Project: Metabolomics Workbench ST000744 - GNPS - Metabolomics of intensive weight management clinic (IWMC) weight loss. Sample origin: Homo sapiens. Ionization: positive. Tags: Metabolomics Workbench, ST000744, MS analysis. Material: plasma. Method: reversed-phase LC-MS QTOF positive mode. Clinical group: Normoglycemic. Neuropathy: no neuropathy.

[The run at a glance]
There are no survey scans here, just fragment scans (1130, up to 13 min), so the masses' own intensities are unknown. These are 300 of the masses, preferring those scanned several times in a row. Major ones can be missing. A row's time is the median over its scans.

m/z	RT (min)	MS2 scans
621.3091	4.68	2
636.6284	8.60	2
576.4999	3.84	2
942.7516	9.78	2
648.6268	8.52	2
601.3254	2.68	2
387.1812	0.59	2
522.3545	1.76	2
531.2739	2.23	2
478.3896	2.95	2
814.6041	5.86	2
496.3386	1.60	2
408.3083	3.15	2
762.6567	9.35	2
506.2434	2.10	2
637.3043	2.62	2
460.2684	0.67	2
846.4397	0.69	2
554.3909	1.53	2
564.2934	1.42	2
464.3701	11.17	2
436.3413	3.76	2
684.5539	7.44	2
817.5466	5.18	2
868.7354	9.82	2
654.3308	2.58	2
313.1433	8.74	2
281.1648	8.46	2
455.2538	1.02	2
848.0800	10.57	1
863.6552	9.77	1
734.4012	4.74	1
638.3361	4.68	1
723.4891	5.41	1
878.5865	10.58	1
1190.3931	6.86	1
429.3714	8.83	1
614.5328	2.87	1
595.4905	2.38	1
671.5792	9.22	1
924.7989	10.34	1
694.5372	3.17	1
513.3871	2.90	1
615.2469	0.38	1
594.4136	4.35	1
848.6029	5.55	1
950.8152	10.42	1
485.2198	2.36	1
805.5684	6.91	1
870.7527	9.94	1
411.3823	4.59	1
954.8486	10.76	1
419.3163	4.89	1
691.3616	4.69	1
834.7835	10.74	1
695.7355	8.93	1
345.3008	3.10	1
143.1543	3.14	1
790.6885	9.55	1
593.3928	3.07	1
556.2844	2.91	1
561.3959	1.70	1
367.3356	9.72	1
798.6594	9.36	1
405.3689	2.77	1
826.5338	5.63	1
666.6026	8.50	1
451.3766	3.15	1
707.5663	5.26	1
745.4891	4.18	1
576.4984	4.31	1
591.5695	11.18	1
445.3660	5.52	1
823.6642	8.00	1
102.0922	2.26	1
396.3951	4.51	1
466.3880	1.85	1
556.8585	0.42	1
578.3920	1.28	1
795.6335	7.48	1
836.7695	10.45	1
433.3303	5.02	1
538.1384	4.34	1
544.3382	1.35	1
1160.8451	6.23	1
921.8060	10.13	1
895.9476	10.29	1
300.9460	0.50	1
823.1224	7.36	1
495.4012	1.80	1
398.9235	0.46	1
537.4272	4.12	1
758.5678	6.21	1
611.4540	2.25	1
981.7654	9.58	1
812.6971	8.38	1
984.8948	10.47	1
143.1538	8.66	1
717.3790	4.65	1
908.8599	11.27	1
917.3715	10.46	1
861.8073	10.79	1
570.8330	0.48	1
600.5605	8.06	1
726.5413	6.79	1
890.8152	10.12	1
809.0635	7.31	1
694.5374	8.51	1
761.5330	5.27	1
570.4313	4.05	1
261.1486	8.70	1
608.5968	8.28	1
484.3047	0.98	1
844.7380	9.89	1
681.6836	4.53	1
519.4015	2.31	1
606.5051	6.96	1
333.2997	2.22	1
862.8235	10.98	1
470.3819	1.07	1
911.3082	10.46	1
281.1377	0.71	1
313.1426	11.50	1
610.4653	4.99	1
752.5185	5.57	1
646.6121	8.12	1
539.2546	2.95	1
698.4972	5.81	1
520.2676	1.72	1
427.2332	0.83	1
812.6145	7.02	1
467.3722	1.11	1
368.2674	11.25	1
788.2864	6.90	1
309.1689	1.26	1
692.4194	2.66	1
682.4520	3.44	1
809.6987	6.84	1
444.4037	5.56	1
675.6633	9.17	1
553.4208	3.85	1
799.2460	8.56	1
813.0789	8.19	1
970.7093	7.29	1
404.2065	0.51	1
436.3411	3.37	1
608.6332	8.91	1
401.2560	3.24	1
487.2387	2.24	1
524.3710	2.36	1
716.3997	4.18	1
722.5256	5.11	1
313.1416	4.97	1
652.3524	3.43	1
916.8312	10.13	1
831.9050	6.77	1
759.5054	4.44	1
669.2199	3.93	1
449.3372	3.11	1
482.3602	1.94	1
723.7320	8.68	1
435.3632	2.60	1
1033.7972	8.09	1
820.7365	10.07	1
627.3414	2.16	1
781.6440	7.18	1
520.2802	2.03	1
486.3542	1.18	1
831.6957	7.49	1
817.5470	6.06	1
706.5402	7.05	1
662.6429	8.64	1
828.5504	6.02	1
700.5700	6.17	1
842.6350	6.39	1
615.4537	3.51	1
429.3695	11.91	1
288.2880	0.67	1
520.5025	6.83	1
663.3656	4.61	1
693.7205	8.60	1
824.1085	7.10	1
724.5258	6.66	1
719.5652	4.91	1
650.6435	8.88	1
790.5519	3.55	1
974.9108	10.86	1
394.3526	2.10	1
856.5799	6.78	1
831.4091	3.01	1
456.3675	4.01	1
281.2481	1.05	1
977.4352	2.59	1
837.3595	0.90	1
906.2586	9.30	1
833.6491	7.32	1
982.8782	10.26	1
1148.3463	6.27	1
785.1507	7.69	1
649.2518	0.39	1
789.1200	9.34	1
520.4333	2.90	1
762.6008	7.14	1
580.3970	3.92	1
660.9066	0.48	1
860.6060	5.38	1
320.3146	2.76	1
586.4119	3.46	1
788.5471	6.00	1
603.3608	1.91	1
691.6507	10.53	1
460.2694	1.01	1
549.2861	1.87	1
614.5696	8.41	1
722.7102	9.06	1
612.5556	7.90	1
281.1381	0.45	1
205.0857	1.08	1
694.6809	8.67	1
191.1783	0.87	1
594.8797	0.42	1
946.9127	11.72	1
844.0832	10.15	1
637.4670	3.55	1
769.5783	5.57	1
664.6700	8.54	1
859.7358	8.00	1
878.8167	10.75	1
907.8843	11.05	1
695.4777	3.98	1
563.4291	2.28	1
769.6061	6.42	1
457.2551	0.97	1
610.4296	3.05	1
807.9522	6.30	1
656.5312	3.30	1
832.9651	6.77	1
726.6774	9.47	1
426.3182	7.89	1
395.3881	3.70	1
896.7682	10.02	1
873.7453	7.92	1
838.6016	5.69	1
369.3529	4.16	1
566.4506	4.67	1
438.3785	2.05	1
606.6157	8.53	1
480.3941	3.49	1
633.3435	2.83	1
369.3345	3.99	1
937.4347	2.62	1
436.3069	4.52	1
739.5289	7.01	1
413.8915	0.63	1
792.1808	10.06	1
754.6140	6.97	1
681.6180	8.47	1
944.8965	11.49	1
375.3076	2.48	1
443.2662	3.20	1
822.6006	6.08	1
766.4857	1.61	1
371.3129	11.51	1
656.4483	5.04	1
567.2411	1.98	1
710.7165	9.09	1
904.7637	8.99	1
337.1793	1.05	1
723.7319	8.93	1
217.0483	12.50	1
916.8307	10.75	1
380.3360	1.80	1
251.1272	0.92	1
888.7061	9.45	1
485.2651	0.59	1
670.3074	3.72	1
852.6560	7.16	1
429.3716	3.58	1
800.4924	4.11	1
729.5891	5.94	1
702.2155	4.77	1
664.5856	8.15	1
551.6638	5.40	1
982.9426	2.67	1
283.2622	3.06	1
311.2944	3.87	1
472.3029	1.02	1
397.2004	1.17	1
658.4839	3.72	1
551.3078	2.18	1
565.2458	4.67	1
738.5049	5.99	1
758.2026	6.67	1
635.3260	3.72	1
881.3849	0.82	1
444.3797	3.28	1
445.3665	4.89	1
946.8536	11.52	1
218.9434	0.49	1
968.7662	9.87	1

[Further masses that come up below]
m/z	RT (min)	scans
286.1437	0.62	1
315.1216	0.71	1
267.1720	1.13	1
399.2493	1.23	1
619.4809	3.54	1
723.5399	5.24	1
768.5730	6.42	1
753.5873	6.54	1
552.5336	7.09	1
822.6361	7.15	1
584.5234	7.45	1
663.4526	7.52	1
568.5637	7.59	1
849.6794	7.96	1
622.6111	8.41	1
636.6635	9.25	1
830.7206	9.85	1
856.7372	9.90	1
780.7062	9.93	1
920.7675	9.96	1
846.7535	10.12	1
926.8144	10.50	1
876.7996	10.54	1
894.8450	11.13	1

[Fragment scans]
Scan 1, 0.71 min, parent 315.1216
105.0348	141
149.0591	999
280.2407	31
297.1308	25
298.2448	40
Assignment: Likely Diethylene glycol dibenzoate, O=C(OCCOCCOC(=O)c1ccccc1)c1ccccc1 (C18H18O5, [M+H]+). Estimated probability 0.82. Class: Benzene and substituted derivatives. A better scan would help confirm this.
Candidates for C18H18O5 [M+H]+, with the chance of each: Diethylene glycol dibenzoate, O=C(OCCOCCOC(=O)c1ccccc1)c1ccccc1: 82%; none of these: 18%
Peak assignments: 149.0591: C9H9O2+ (*CCOC(=O)c1ccccc1)

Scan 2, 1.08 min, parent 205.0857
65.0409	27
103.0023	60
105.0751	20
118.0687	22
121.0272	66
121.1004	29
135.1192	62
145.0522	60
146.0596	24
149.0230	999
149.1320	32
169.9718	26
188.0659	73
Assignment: Likely Monobutyl phthalate, CCCCOC(=O)c1ccccc1C(=O)O or a close isomer (C12H14O4, [M+H-H2O]+). Estimated probability 0.78.
Candidates for C12H14O4 [M+H-H2O]+, with the chance of each: Monobutyl phthalate, CCCCOC(=O)c1ccccc1C(=O)O: 37%; none of these: 63%
Peak assignments: 149.0230: C8H5O3+ (loss of C4H8)

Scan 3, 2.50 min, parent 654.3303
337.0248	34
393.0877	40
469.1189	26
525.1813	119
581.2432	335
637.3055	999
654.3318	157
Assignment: Tentatively CC(C)(C)c1ccc(OP2(=O)OCC3(CO2)COP(=O)(Oc2ccc(C(C)(C)C)cc2C(C)(C)C)OC3)c(C(C)(C)C)c1 (C33H50O8P2, [M+NH4]+). Estimated probability 0.63.
Candidates for C33H50O8P2 [M+NH4]+, with the chance of each: CC(C)(C)c1ccc(OP2(=O)OCC3(CO2)COP(=O)(Oc2ccc(C(C)(C)C)cc2C(C)(C)C)OC3)c(C(C)(C)C)c1: 63%; none of these: 37%
Peak assignments: 654.3318: C33H54NO8P2+ (precursor); 637.3055: C33H51O8P2+ (loss of NH3); 581.2432: C29H43O8P2+ (loss of C4H11N); 525.1813: C25H35O8P2+ (loss of C8H19N); 393.0877: C15H23O8P2+

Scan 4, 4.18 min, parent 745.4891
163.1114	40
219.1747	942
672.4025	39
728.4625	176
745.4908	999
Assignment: Tentatively CC(C)(C)c1cc(Cn2c(=O)n(Cc3cc(C(C)(C)C)c(O)c(C(C)(C)C)c3)c(=O)n(Cc3cc(C(C)(C)C)c(O)c(C(C)(C)C)c3)c2=O)ccc1O (C44H61N3O6, [M+NH4]+). Estimated probability 0.67.
Candidates for C44H61N3O6 [M+NH4]+, with the chance of each: CC(C)(C)c1cc(Cn2c(=O)n(Cc3cc(C(C)(C)C)c(O)c(C(C)(C)C)c3)c(=O)n(Cc3cc(C(C)(C)C)c(O)c(C(C)(C)C)c3)c2=O)ccc1O: 67%; none of these: 33%
Peak assignments: 745.4908: C44H65N4O6+ (precursor); 728.4625: C44H62N3O6+ (loss of NH3); 672.4025: C40H54N3O6+ (loss of C4H11N); 219.1747: C15H23O+; 163.1114: C11H15O+

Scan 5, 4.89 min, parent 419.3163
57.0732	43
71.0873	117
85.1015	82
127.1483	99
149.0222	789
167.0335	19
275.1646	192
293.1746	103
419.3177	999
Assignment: Likely Diisononyl phthalate, CC(C)CCCCCCOC(=O)c1ccccc1C(=O)OCCCCCCC(C)C or a close isomer (C26H42O4, [M+H]+).

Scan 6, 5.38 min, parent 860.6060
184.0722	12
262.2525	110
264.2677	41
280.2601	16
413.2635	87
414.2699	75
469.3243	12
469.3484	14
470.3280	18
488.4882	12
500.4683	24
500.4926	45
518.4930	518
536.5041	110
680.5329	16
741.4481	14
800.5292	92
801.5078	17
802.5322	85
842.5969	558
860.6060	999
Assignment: Tentatively the lipid Hex2Cer 34:2;O2 (C46H85NO13, [M+H]+). Estimated probability 0.79.
Peak assignments: 860.6060: C46H86NO13+ (precursor); 842.5969: C46H84NO12+ (loss of H2O); 802.5322: C42H76NO13+ (loss of C4H10); 800.5292: C43H76O13+•; 536.5041: C34H66NO3+; 518.4930: C34H64NO2+; 500.4683: C30H62NO4+; 414.2699: C18H40NO9+; 264.2677: C18H34N+; 262.2525: C18H32N+

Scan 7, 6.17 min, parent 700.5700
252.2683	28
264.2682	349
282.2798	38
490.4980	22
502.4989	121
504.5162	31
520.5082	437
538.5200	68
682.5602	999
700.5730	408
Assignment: The fragments point to hexosylceramide: HexCer 18:1;O2/16:0, C40H77NO8, [M+H]+.
Peak assignments: 700.5730: C40H78NO8+ (precursor); 682.5602: C40H76NO7+ (loss of H2O); 538.5200: C34H68NO3+ (loss of C6H10O5); 520.5082: C34H66NO2+ (loss of C6H12O6); 502.4989: C34H64NO+ (loss of C6H14O7); 264.2682: C18H34N+

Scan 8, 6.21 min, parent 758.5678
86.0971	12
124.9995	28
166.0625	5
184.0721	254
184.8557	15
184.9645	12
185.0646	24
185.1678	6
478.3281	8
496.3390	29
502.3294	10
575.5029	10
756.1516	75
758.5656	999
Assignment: PC 34:2, C42H80NO8P, [M+H]+; phosphatidylcholine by its class-specific fragments.
Peak assignments: 758.5656: C42H81NO8P+ (precursor); 575.5029: C37H67O4+ (loss of C5H14NO4P); 496.3390: C24H51NO7P+; 124.9995: C2H6O4P+; 86.0971: C5H12N+

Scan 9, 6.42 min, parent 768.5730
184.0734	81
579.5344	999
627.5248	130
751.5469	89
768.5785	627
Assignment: phosphatidylglycerol (or its isomer BMP); PG 34:0; C40H79O10P; [M+NH4]+. Only the total of carbons and double bonds is known.
Peak assignments: 768.5785: C40H83NO10P+ (precursor); 751.5469: C40H80O10P+ (loss of NH3); 579.5344: C37H71O4+

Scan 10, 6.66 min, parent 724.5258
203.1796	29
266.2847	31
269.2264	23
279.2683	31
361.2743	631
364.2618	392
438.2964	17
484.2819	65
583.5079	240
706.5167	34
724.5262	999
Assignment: Tentatively the lipid PE O-36:5 (C41H74NO7P, [M+H]+). Estimated probability 0.59.
Peak assignments: 724.5262: C41H75NO7P+ (precursor); 706.5167: C41H73NO6P+ (loss of H2O); 583.5079: C39H67O3+ (loss of C2H8NO4P); 484.2819: C25H43NO6P+; 361.2743: C23H37O3+; 279.2683: C19H35O+; 266.2847: C18H36N+; 203.1796: C15H23+

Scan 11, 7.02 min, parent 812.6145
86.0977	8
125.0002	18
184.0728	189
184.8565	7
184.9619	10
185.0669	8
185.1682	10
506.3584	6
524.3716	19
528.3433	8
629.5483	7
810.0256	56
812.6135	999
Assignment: phosphatidylcholine; PC 38:3; C46H86NO8P; [M+H]+.
Peak assignments: 812.6135: C46H87NO8P+ (precursor); 528.3433: C28H51NO6P+; 524.3716: C26H55NO7P+; 184.0728: C5H15NO4P+; 125.0002: C2H6O4P+

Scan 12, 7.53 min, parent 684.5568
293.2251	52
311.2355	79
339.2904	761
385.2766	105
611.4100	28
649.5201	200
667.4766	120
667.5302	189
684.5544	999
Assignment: Lipid: DG 18:1_22:6 (C43H70O5, [M+NH4]+).
Peak assignments: 684.5544: C43H74NO5+ (precursor); 667.5302: C43H71O5+ (loss of NH3); 649.5201: C43H69O4+ (loss of H2O + NH3); 339.2904: C21H39O3+; 311.2355: C22H31O+; 293.2251: C22H29+

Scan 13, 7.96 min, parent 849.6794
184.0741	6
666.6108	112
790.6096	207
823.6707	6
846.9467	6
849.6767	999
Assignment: [M+Na]+ of SM 43:2;O2, C48H95N2O6P. Estimated probability 0.99.
Peak assignments: 849.6767: C48H95N2NaO6P+ (precursor); 790.6096: C45H86NNaO6P+ (loss of C3H9N)

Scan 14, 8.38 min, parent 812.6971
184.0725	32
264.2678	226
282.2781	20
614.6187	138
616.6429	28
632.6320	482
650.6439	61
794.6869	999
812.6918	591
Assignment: [M+H]+ of C48H93NO8. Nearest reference: HexCer 18:1;O2/24:0; the fit is partial. Double-bond positions are not determined.
Peak assignments: 812.6918: C48H94NO8+ (precursor); 794.6869: C48H92NO7+ (loss of H2O); 632.6320: C42H82NO2+ (loss of C6H12O6); 616.6429: C42H82NO+ (loss of C6H12O7); 282.2781: C18H36NO+; 264.2678: C18H34N+

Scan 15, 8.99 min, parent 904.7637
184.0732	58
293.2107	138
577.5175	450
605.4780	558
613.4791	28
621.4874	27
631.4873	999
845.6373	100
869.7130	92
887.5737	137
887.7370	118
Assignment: Level 3: C55H98O8 | [M+NH4]+ | TG 52:4;O2 or isomer.
Peak assignments: 887.7370: C55H99O8+ (loss of NH3); 605.4780: C37H65O6+; 577.5175: C37H69O4+; 293.2107: C18H29O3+

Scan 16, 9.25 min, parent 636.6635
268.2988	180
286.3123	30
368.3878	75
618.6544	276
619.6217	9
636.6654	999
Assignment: [M+H]+ of C42H85NO2; a weak lead is N-[(2S,3R)-3-hydroxyoctadecan-2-yl]tetracosanamide, CCCCCCCCCCCCCCCCCCCCCCCC(=O)NC(C)C(O)CCCCCCCCCCCCCCC or something close to it. Estimated probability 0.53.
Peak assignments: 636.6654: C42H86NO2+ (precursor); 618.6544: C42H84NO+ (loss of H2O); 368.3878: C24H50NO+; 268.2988: C18H38N+

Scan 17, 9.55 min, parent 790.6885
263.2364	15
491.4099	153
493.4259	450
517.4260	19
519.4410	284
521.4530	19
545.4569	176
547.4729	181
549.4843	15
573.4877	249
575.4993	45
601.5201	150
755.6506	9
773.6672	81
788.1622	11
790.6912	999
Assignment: triacylglycerol; TG 46:3; C49H88O6; [M+NH4]+.
Peak assignments: 790.6912: C49H92NO6+ (precursor); 773.6672: C49H89O6+ (loss of NH3); 601.5201: C39H69O4+ (loss of C10H23NO2); 573.4877: C37H65O4+; 547.4729: C35H63O4+; 545.4569: C35H61O4+; 519.4410: C33H59O4+; 517.4260: C33H57O4+; 493.4259: C31H57O4+; 491.4099: C31H55O4+

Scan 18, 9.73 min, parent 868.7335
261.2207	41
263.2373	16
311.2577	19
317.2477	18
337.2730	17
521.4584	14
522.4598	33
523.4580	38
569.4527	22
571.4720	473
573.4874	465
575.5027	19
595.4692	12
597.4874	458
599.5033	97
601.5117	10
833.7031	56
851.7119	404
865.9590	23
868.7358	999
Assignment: Level 3: TG 52:6 | C55H94O6 | [M+NH4]+. Only the total of carbons and double bonds is known.
Peak assignments: 868.7358: C55H98NO6+ (precursor); 851.7119: C55H95O6+ (loss of NH3); 833.7031: C55H93O5+ (loss of H2O + NH3); 599.5033: C39H67O4+; 597.4874: C39H65O4+; 575.5027: C37H67O4+; 573.4874: C37H65O4+; 571.4720: C37H63O4+; 311.2577: C19H35O3+; 261.2207: C18H29O+

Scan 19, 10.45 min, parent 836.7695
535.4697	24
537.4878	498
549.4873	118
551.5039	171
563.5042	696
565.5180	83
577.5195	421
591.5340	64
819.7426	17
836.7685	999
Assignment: Level 3: TG 49:1 | C52H98O6 | [M+NH4]+. Sum composition; the individual chains are not resolved.
Peak assignments: 836.7685: C52H102NO6+ (precursor); 591.5340: C38H71O4+; 577.5195: C37H69O4+; 565.5180: C36H69O4+; 563.5042: C36H67O4+; 551.5039: C35H67O4+; 549.4873: C35H65O4+; 537.4878: C34H65O4+

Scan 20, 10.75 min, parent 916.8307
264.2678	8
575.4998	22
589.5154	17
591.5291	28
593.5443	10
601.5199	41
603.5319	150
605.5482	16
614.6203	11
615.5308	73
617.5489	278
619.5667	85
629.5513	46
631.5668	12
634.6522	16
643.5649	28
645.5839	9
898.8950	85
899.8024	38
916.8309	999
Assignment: Lipid: TG 55:3 (C58H106O6, [M+NH4]+). Sum composition; the individual chains are not resolved.
Peak assignments: 916.8309: C58H110NO6+ (precursor); 899.8024: C58H107O6+ (loss of NH3); 643.5649: C42H75O4+; 634.6522: C42H84NO2+; 631.5668: C41H75O4+; 629.5513: C41H73O4+; 619.5667: C40H75O4+; 617.5489: C40H73O4+; 605.5482: C39H73O4+; 603.5319: C39H71O4+; 601.5199: C39H69O4+

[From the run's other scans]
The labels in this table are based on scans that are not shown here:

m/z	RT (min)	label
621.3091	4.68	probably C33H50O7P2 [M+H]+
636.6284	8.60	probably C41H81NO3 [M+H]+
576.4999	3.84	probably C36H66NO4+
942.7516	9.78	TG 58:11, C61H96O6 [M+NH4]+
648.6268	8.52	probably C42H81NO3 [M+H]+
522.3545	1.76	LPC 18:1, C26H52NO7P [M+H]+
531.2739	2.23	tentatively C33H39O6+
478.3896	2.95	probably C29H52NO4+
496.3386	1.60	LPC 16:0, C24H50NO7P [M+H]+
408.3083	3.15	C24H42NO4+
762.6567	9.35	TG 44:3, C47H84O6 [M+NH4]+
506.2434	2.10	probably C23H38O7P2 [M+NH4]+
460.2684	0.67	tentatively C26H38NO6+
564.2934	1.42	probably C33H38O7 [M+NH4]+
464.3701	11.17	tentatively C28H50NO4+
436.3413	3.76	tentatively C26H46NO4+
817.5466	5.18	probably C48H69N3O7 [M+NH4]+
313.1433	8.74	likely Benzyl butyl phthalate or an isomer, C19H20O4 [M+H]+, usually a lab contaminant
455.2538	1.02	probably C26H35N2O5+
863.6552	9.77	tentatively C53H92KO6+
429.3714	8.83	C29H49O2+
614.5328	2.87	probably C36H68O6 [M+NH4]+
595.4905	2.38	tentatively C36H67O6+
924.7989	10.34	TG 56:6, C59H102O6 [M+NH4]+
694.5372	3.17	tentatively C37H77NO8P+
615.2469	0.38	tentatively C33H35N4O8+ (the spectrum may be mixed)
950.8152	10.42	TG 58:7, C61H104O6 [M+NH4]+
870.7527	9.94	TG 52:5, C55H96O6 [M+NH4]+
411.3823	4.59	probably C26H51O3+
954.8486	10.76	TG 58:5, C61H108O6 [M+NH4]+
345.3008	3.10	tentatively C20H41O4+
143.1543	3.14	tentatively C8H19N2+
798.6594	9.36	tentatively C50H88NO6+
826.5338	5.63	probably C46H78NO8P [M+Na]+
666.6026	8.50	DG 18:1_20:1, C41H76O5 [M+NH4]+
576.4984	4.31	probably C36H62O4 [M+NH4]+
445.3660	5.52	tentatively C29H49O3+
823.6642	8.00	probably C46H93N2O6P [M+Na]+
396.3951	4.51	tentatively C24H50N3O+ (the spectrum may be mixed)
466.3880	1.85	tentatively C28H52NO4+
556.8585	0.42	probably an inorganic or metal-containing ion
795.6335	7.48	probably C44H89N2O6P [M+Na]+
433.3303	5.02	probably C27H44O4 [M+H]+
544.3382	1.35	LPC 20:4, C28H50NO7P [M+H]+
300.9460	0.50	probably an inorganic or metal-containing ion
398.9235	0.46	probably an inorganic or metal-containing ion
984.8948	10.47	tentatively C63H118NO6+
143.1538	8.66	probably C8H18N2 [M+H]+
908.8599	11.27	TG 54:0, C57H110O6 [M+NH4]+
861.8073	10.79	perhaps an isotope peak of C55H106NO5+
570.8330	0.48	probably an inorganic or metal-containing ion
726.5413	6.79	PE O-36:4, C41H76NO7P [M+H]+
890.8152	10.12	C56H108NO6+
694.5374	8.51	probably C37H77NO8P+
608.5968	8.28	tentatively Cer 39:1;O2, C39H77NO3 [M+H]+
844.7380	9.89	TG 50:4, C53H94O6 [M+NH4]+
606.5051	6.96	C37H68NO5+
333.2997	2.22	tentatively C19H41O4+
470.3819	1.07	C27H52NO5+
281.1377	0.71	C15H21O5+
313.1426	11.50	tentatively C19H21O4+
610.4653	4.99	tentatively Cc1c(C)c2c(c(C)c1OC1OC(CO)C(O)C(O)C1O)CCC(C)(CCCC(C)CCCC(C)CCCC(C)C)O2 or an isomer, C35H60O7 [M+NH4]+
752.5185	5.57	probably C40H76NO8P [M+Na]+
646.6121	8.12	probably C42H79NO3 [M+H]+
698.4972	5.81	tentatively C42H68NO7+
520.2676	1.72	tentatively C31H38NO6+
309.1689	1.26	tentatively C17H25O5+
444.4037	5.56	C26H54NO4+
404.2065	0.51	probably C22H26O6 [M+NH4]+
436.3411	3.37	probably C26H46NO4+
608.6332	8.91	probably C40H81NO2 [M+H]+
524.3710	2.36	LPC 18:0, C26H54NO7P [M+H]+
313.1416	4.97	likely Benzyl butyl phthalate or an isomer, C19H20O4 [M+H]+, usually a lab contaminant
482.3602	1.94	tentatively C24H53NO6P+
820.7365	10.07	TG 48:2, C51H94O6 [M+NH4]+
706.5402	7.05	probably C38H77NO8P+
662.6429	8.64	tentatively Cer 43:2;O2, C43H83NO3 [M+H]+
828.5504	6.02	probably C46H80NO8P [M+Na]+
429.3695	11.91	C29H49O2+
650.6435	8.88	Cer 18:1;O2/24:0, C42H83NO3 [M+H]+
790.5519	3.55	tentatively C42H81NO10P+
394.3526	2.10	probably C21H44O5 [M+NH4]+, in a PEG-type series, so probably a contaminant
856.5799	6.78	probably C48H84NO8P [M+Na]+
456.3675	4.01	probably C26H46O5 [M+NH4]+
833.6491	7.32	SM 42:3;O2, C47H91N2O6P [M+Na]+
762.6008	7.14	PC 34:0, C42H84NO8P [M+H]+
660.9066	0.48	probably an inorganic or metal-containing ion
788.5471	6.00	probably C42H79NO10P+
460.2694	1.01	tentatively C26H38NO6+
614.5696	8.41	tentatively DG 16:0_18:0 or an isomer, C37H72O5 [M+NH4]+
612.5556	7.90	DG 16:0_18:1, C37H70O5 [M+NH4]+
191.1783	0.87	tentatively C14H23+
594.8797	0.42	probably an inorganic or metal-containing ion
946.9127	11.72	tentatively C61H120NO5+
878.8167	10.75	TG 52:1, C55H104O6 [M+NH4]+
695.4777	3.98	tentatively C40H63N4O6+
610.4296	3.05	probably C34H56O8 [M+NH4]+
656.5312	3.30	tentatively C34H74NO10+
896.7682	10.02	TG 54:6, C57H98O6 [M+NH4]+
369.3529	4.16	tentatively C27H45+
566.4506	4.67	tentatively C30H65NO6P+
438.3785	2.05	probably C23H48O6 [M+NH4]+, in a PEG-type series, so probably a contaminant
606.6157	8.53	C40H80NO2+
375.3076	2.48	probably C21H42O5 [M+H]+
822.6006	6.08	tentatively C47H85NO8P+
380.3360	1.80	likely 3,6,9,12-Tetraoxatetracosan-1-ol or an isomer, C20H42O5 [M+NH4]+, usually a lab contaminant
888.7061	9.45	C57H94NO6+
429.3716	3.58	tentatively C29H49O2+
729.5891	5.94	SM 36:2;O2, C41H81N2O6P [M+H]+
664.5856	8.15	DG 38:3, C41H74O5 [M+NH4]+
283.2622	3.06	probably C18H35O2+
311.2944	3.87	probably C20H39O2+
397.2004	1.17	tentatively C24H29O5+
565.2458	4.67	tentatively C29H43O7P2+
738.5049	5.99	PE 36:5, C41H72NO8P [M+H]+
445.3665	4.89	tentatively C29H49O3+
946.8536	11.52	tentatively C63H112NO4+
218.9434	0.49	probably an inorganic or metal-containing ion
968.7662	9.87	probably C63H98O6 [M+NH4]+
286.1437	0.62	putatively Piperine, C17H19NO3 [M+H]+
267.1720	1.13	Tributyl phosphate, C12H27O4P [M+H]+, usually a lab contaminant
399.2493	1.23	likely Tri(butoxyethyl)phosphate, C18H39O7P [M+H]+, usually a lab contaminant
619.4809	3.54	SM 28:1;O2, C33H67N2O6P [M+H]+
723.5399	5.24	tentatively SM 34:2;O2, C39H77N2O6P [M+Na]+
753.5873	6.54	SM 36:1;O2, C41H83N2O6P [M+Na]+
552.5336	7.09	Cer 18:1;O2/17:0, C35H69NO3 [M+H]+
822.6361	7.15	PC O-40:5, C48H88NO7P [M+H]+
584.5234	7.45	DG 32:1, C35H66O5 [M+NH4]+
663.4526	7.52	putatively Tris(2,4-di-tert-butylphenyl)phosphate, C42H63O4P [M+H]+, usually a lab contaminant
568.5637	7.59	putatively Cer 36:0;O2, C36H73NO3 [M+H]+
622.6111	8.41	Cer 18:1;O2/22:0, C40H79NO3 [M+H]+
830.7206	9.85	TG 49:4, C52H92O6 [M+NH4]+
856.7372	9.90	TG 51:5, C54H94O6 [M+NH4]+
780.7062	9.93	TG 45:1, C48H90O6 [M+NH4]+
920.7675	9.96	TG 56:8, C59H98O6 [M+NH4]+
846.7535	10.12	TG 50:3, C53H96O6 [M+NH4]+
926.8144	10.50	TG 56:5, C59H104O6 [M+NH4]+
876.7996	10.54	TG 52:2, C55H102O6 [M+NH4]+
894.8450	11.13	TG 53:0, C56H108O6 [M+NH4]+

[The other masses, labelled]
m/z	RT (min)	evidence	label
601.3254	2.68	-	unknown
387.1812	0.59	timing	probably [M+H]+ of the molecule that gives 404.2065 (C22H26O6)
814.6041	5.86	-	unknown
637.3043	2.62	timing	probably [M+H]+ of the molecule that gives 654.3308 (C33H50O8P2), usually a lab contaminant
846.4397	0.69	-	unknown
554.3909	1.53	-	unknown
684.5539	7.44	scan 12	DG 18:1_22:6, C43H70O5 [M+NH4]+
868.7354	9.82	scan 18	TG 52:6, C55H94O6 [M+NH4]+
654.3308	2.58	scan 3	tentatively CC(C)(C)c1ccc(OP2(=O)OCC3(CO2)COP(=O)(Oc2ccc(C(C)(C)C)cc2C(C)(C)C)OC3)c(C(C)(C)C)c1, C33H50O8P2 [M+NH4]+, usually a lab contaminant
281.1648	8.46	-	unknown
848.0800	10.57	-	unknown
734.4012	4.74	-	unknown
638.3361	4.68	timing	probably [M+NH4]+ of the molecule that gives 621.3091 (C33H50O7P2)
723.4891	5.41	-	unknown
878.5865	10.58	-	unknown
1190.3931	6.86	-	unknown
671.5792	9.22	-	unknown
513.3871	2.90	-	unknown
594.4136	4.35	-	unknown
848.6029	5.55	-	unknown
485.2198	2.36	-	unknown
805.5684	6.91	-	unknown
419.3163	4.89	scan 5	likely Diisononyl phthalate or an isomer, C26H42O4 [M+H]+, usually a lab contaminant
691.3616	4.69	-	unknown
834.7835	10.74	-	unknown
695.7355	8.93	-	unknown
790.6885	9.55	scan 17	TG 46:3, C49H88O6 [M+NH4]+
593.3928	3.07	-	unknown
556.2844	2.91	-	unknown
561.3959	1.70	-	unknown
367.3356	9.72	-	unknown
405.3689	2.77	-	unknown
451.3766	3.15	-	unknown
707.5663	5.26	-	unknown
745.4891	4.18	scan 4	tentatively CC(C)(C)c1cc(Cn2c(=O)n(Cc3cc(C(C)(C)C)c(O)c(C(C)(C)C)c3)c(=O)n(Cc3cc(C(C)(C)C)c(O)c(C(C)(C)C)c3)c2=O)ccc1O, C44H61N3O6 [M+NH4]+, usually a lab contaminant
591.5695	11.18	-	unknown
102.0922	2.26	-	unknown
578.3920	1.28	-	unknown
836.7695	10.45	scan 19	TG 49:1, C52H98O6 [M+NH4]+
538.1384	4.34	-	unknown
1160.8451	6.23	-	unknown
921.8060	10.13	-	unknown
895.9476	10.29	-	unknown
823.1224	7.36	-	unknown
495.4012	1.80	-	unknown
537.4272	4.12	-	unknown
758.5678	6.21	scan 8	PC 34:2, C42H80NO8P [M+H]+
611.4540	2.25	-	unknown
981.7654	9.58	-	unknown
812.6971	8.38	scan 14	tentatively HexCer 18:1;O2/24:0 or an isomer, C48H93NO8 [M+H]+
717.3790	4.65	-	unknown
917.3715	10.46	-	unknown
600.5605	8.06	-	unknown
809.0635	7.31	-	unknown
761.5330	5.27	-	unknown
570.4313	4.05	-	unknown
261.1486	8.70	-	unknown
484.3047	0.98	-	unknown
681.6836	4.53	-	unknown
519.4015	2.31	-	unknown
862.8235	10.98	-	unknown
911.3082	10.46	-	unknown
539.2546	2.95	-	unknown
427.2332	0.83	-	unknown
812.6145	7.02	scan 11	PC 38:3, C46H86NO8P [M+H]+
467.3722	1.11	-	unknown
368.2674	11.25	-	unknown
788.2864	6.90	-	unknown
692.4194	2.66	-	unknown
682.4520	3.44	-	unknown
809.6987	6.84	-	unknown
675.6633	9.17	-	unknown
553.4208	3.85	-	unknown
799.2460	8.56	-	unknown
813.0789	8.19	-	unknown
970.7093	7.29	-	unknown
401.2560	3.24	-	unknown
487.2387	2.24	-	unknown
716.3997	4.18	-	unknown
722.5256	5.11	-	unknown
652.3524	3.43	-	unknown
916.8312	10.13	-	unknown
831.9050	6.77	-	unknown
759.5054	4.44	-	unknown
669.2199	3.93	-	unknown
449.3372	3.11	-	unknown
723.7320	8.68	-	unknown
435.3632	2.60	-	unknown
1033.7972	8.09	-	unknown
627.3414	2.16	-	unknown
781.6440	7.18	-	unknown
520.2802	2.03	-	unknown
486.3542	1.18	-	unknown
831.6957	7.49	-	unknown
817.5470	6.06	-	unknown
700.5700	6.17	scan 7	HexCer 18:1;O2/16:0, C40H77NO8 [M+H]+
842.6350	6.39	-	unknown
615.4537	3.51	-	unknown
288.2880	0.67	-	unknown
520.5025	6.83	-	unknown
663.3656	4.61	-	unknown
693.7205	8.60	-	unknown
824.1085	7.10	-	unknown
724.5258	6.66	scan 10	tentatively PE O-36:5, C41H74NO7P [M+H]+
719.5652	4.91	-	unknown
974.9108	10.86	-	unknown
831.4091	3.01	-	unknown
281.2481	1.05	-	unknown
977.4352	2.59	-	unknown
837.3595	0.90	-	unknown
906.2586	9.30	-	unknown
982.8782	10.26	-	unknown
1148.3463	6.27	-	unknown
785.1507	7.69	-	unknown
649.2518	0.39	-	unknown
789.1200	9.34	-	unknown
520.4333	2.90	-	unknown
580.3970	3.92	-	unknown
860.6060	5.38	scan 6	tentatively Hex2Cer 34:2;O2, C46H85NO13 [M+H]+
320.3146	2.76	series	probably an ethoxylated polymer, one of a series with steps of C2H4O
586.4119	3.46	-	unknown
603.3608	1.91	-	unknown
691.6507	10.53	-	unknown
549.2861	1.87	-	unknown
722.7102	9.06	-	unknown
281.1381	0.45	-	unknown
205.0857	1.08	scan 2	likely Monobutyl phthalate or an isomer, C12H14O4 [M+H-H2O]+, usually a lab contaminant
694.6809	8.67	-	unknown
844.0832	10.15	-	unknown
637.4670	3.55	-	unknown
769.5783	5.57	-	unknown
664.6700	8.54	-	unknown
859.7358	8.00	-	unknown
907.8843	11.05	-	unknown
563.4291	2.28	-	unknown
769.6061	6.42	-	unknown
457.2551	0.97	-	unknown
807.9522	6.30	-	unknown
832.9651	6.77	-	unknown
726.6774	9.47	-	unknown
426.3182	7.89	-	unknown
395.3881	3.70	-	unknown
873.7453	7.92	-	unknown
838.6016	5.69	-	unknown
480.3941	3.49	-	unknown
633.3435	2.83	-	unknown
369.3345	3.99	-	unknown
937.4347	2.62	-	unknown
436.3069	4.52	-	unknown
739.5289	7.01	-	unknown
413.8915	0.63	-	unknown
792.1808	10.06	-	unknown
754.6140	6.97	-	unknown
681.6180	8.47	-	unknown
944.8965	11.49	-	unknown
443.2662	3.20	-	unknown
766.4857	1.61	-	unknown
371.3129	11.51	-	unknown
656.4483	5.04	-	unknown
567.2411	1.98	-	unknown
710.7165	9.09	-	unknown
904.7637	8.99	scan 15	tentatively TG 52:4;O2 or an isomer, C55H98O8 [M+NH4]+
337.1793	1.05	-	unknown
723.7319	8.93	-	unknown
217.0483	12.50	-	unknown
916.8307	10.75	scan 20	TG 55:3, C58H106O6 [M+NH4]+
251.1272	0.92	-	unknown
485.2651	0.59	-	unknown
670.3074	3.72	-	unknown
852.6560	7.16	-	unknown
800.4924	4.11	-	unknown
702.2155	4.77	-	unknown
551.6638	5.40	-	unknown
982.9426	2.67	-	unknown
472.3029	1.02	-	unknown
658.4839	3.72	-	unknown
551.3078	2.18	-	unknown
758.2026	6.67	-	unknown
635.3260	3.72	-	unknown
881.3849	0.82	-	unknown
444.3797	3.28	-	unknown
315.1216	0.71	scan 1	likely Diethylene glycol dibenzoate, C18H18O5 [M+H]+, usually a lab contaminant
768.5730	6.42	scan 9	PG 34:0 or its isomer BMP, C40H79O10P [M+NH4]+
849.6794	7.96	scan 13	SM 43:2;O2, C48H95N2O6P [M+Na]+
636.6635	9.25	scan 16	tentatively N-[(2S,3R)-3-hydroxyoctadecan-2-yl]tetracosanamide or an isomer, C42H85NO2 [M+H]+

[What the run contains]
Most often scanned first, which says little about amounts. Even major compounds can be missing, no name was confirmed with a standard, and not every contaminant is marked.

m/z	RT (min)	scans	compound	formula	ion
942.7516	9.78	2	TG 58:11	C61H96O6	[M+NH4]+
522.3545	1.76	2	LPC 18:1	C26H52NO7P	[M+H]+
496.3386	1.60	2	LPC 16:0	C24H50NO7P	[M+H]+
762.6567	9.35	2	TG 44:3	C47H84O6	[M+NH4]+
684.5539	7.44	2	DG 18:1_22:6	C43H70O5	[M+NH4]+
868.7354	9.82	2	TG 52:6	C55H94O6	[M+NH4]+
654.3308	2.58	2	tentatively CC(C)(C)c1ccc(OP2(=O)OCC3(CO2)COP(=O)(Oc2ccc(C(C)(C)C)cc2C(C)(C)C)OC3)c(C(C)(C)C)c1, usually a lab contaminant	C33H50O8P2	[M+NH4]+
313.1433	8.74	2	likely Benzyl butyl phthalate or an isomer, usually a lab contaminant	C19H20O4	[M+H]+
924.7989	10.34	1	TG 56:6	C59H102O6	[M+NH4]+
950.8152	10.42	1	TG 58:7	C61H104O6	[M+NH4]+
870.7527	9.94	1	TG 52:5	C55H96O6	[M+NH4]+
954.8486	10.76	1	TG 58:5	C61H108O6	[M+NH4]+
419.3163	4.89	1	likely Diisononyl phthalate or an isomer, usually a lab contaminant	C26H42O4	[M+H]+
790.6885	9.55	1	TG 46:3	C49H88O6	[M+NH4]+
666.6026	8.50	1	DG 18:1_20:1	C41H76O5	[M+NH4]+
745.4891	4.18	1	tentatively CC(C)(C)c1cc(Cn2c(=O)n(Cc3cc(C(C)(C)C)c(O)c(C(C)(C)C)c3)c(=O)n(Cc3cc(C(C)(C)C)c(O)c(C(C)(C)C)c3)c2=O)ccc1O, usually a lab contaminant	C44H61N3O6	[M+NH4]+
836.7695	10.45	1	TG 49:1	C52H98O6	[M+NH4]+
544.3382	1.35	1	LPC 20:4	C28H50NO7P	[M+H]+
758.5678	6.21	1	PC 34:2	C42H80NO8P	[M+H]+
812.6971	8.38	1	tentatively HexCer 18:1;O2/24:0 or an isomer	C48H93NO8	[M+H]+
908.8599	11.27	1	TG 54:0	C57H110O6	[M+NH4]+
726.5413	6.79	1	PE O-36:4	C41H76NO7P	[M+H]+
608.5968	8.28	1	tentatively Cer 39:1;O2	C39H77NO3	[M+H]+
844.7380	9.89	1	TG 50:4	C53H94O6	[M+NH4]+
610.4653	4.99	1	tentatively Cc1c(C)c2c(c(C)c1OC1OC(CO)C(O)C(O)C1O)CCC(C)(CCCC(C)CCCC(C)CCCC(C)C)O2 or an isomer	C35H60O7	[M+NH4]+
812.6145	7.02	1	PC 38:3	C46H86NO8P	[M+H]+
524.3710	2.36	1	LPC 18:0	C26H54NO7P	[M+H]+
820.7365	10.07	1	TG 48:2	C51H94O6	[M+NH4]+
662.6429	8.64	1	tentatively Cer 43:2;O2	C43H83NO3	[M+H]+
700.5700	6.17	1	HexCer 18:1;O2/16:0	C40H77NO8	[M+H]+
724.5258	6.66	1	tentatively PE O-36:5	C41H74NO7P	[M+H]+
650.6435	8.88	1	Cer 18:1;O2/24:0	C42H83NO3	[M+H]+
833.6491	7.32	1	SM 42:3;O2	C47H91N2O6P	[M+Na]+
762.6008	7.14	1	PC 34:0	C42H84NO8P	[M+H]+
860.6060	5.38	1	tentatively Hex2Cer 34:2;O2	C46H85NO13	[M+H]+
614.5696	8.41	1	tentatively DG 16:0_18:0 or an isomer	C37H72O5	[M+NH4]+
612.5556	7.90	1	DG 16:0_18:1	C37H70O5	[M+NH4]+
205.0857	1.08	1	likely Monobutyl phthalate or an isomer, usually a lab contaminant	C12H14O4	[M+H-H2O]+
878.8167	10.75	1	TG 52:1	C55H104O6	[M+NH4]+
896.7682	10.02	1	TG 54:6	C57H98O6	[M+NH4]+
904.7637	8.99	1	tentatively TG 52:4;O2 or an isomer	C55H98O8	[M+NH4]+
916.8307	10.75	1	TG 55:3	C58H106O6	[M+NH4]+
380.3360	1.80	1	likely 3,6,9,12-Tetraoxatetracosan-1-ol or an isomer, usually a lab contaminant	C20H42O5	[M+NH4]+
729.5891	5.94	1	SM 36:2;O2	C41H81N2O6P	[M+H]+
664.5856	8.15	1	DG 38:3	C41H74O5	[M+NH4]+
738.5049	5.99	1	PE 36:5	C41H72NO8P	[M+H]+
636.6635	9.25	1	tentatively N-[(2S,3R)-3-hydroxyoctadecan-2-yl]tetracosanamide or an isomer	C42H85NO2	[M+H]+
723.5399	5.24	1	tentatively SM 34:2;O2	C39H77N2O6P	[M+Na]+
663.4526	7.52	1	putatively Tris(2,4-di-tert-butylphenyl)phosphate, usually a lab contaminant	C42H63O4P	[M+H]+
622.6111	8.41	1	Cer 18:1;O2/22:0	C40H79NO3	[M+H]+
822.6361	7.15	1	PC O-40:5	C48H88NO7P	[M+H]+
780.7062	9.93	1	TG 45:1	C48H90O6	[M+NH4]+
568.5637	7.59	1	putatively Cer 36:0;O2	C36H73NO3	[M+H]+
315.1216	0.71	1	likely Diethylene glycol dibenzoate, usually a lab contaminant	C18H18O5	[M+H]+
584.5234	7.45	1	DG 32:1	C35H66O5	[M+NH4]+
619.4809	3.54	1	SM 28:1;O2	C33H67N2O6P	[M+H]+
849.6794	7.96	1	SM 43:2;O2	C48H95N2O6P	[M+Na]+
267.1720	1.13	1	Tributyl phosphate, usually a lab contaminant	C12H27O4P	[M+H]+
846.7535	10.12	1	TG 50:3	C53H96O6	[M+NH4]+
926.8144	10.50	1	TG 56:5	C59H104O6	[M+NH4]+
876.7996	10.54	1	TG 52:2	C55H102O6	[M+NH4]+
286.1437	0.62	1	putatively Piperine	C17H19NO3	[M+H]+
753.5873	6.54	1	SM 36:1;O2	C41H83N2O6P	[M+Na]+
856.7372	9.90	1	TG 51:5	C54H94O6	[M+NH4]+
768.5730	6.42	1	PG 34:0 or its isomer BMP	C40H79O10P	[M+NH4]+
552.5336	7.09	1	Cer 18:1;O2/17:0	C35H69NO3	[M+H]+
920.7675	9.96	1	TG 56:8	C59H98O6	[M+NH4]+
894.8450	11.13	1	TG 53:0	C56H108O6	[M+NH4]+
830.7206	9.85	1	TG 49:4	C52H92O6	[M+NH4]+
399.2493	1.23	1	likely Tri(butoxyethyl)phosphate, usually a lab contaminant	C18H39O7P	[M+H]+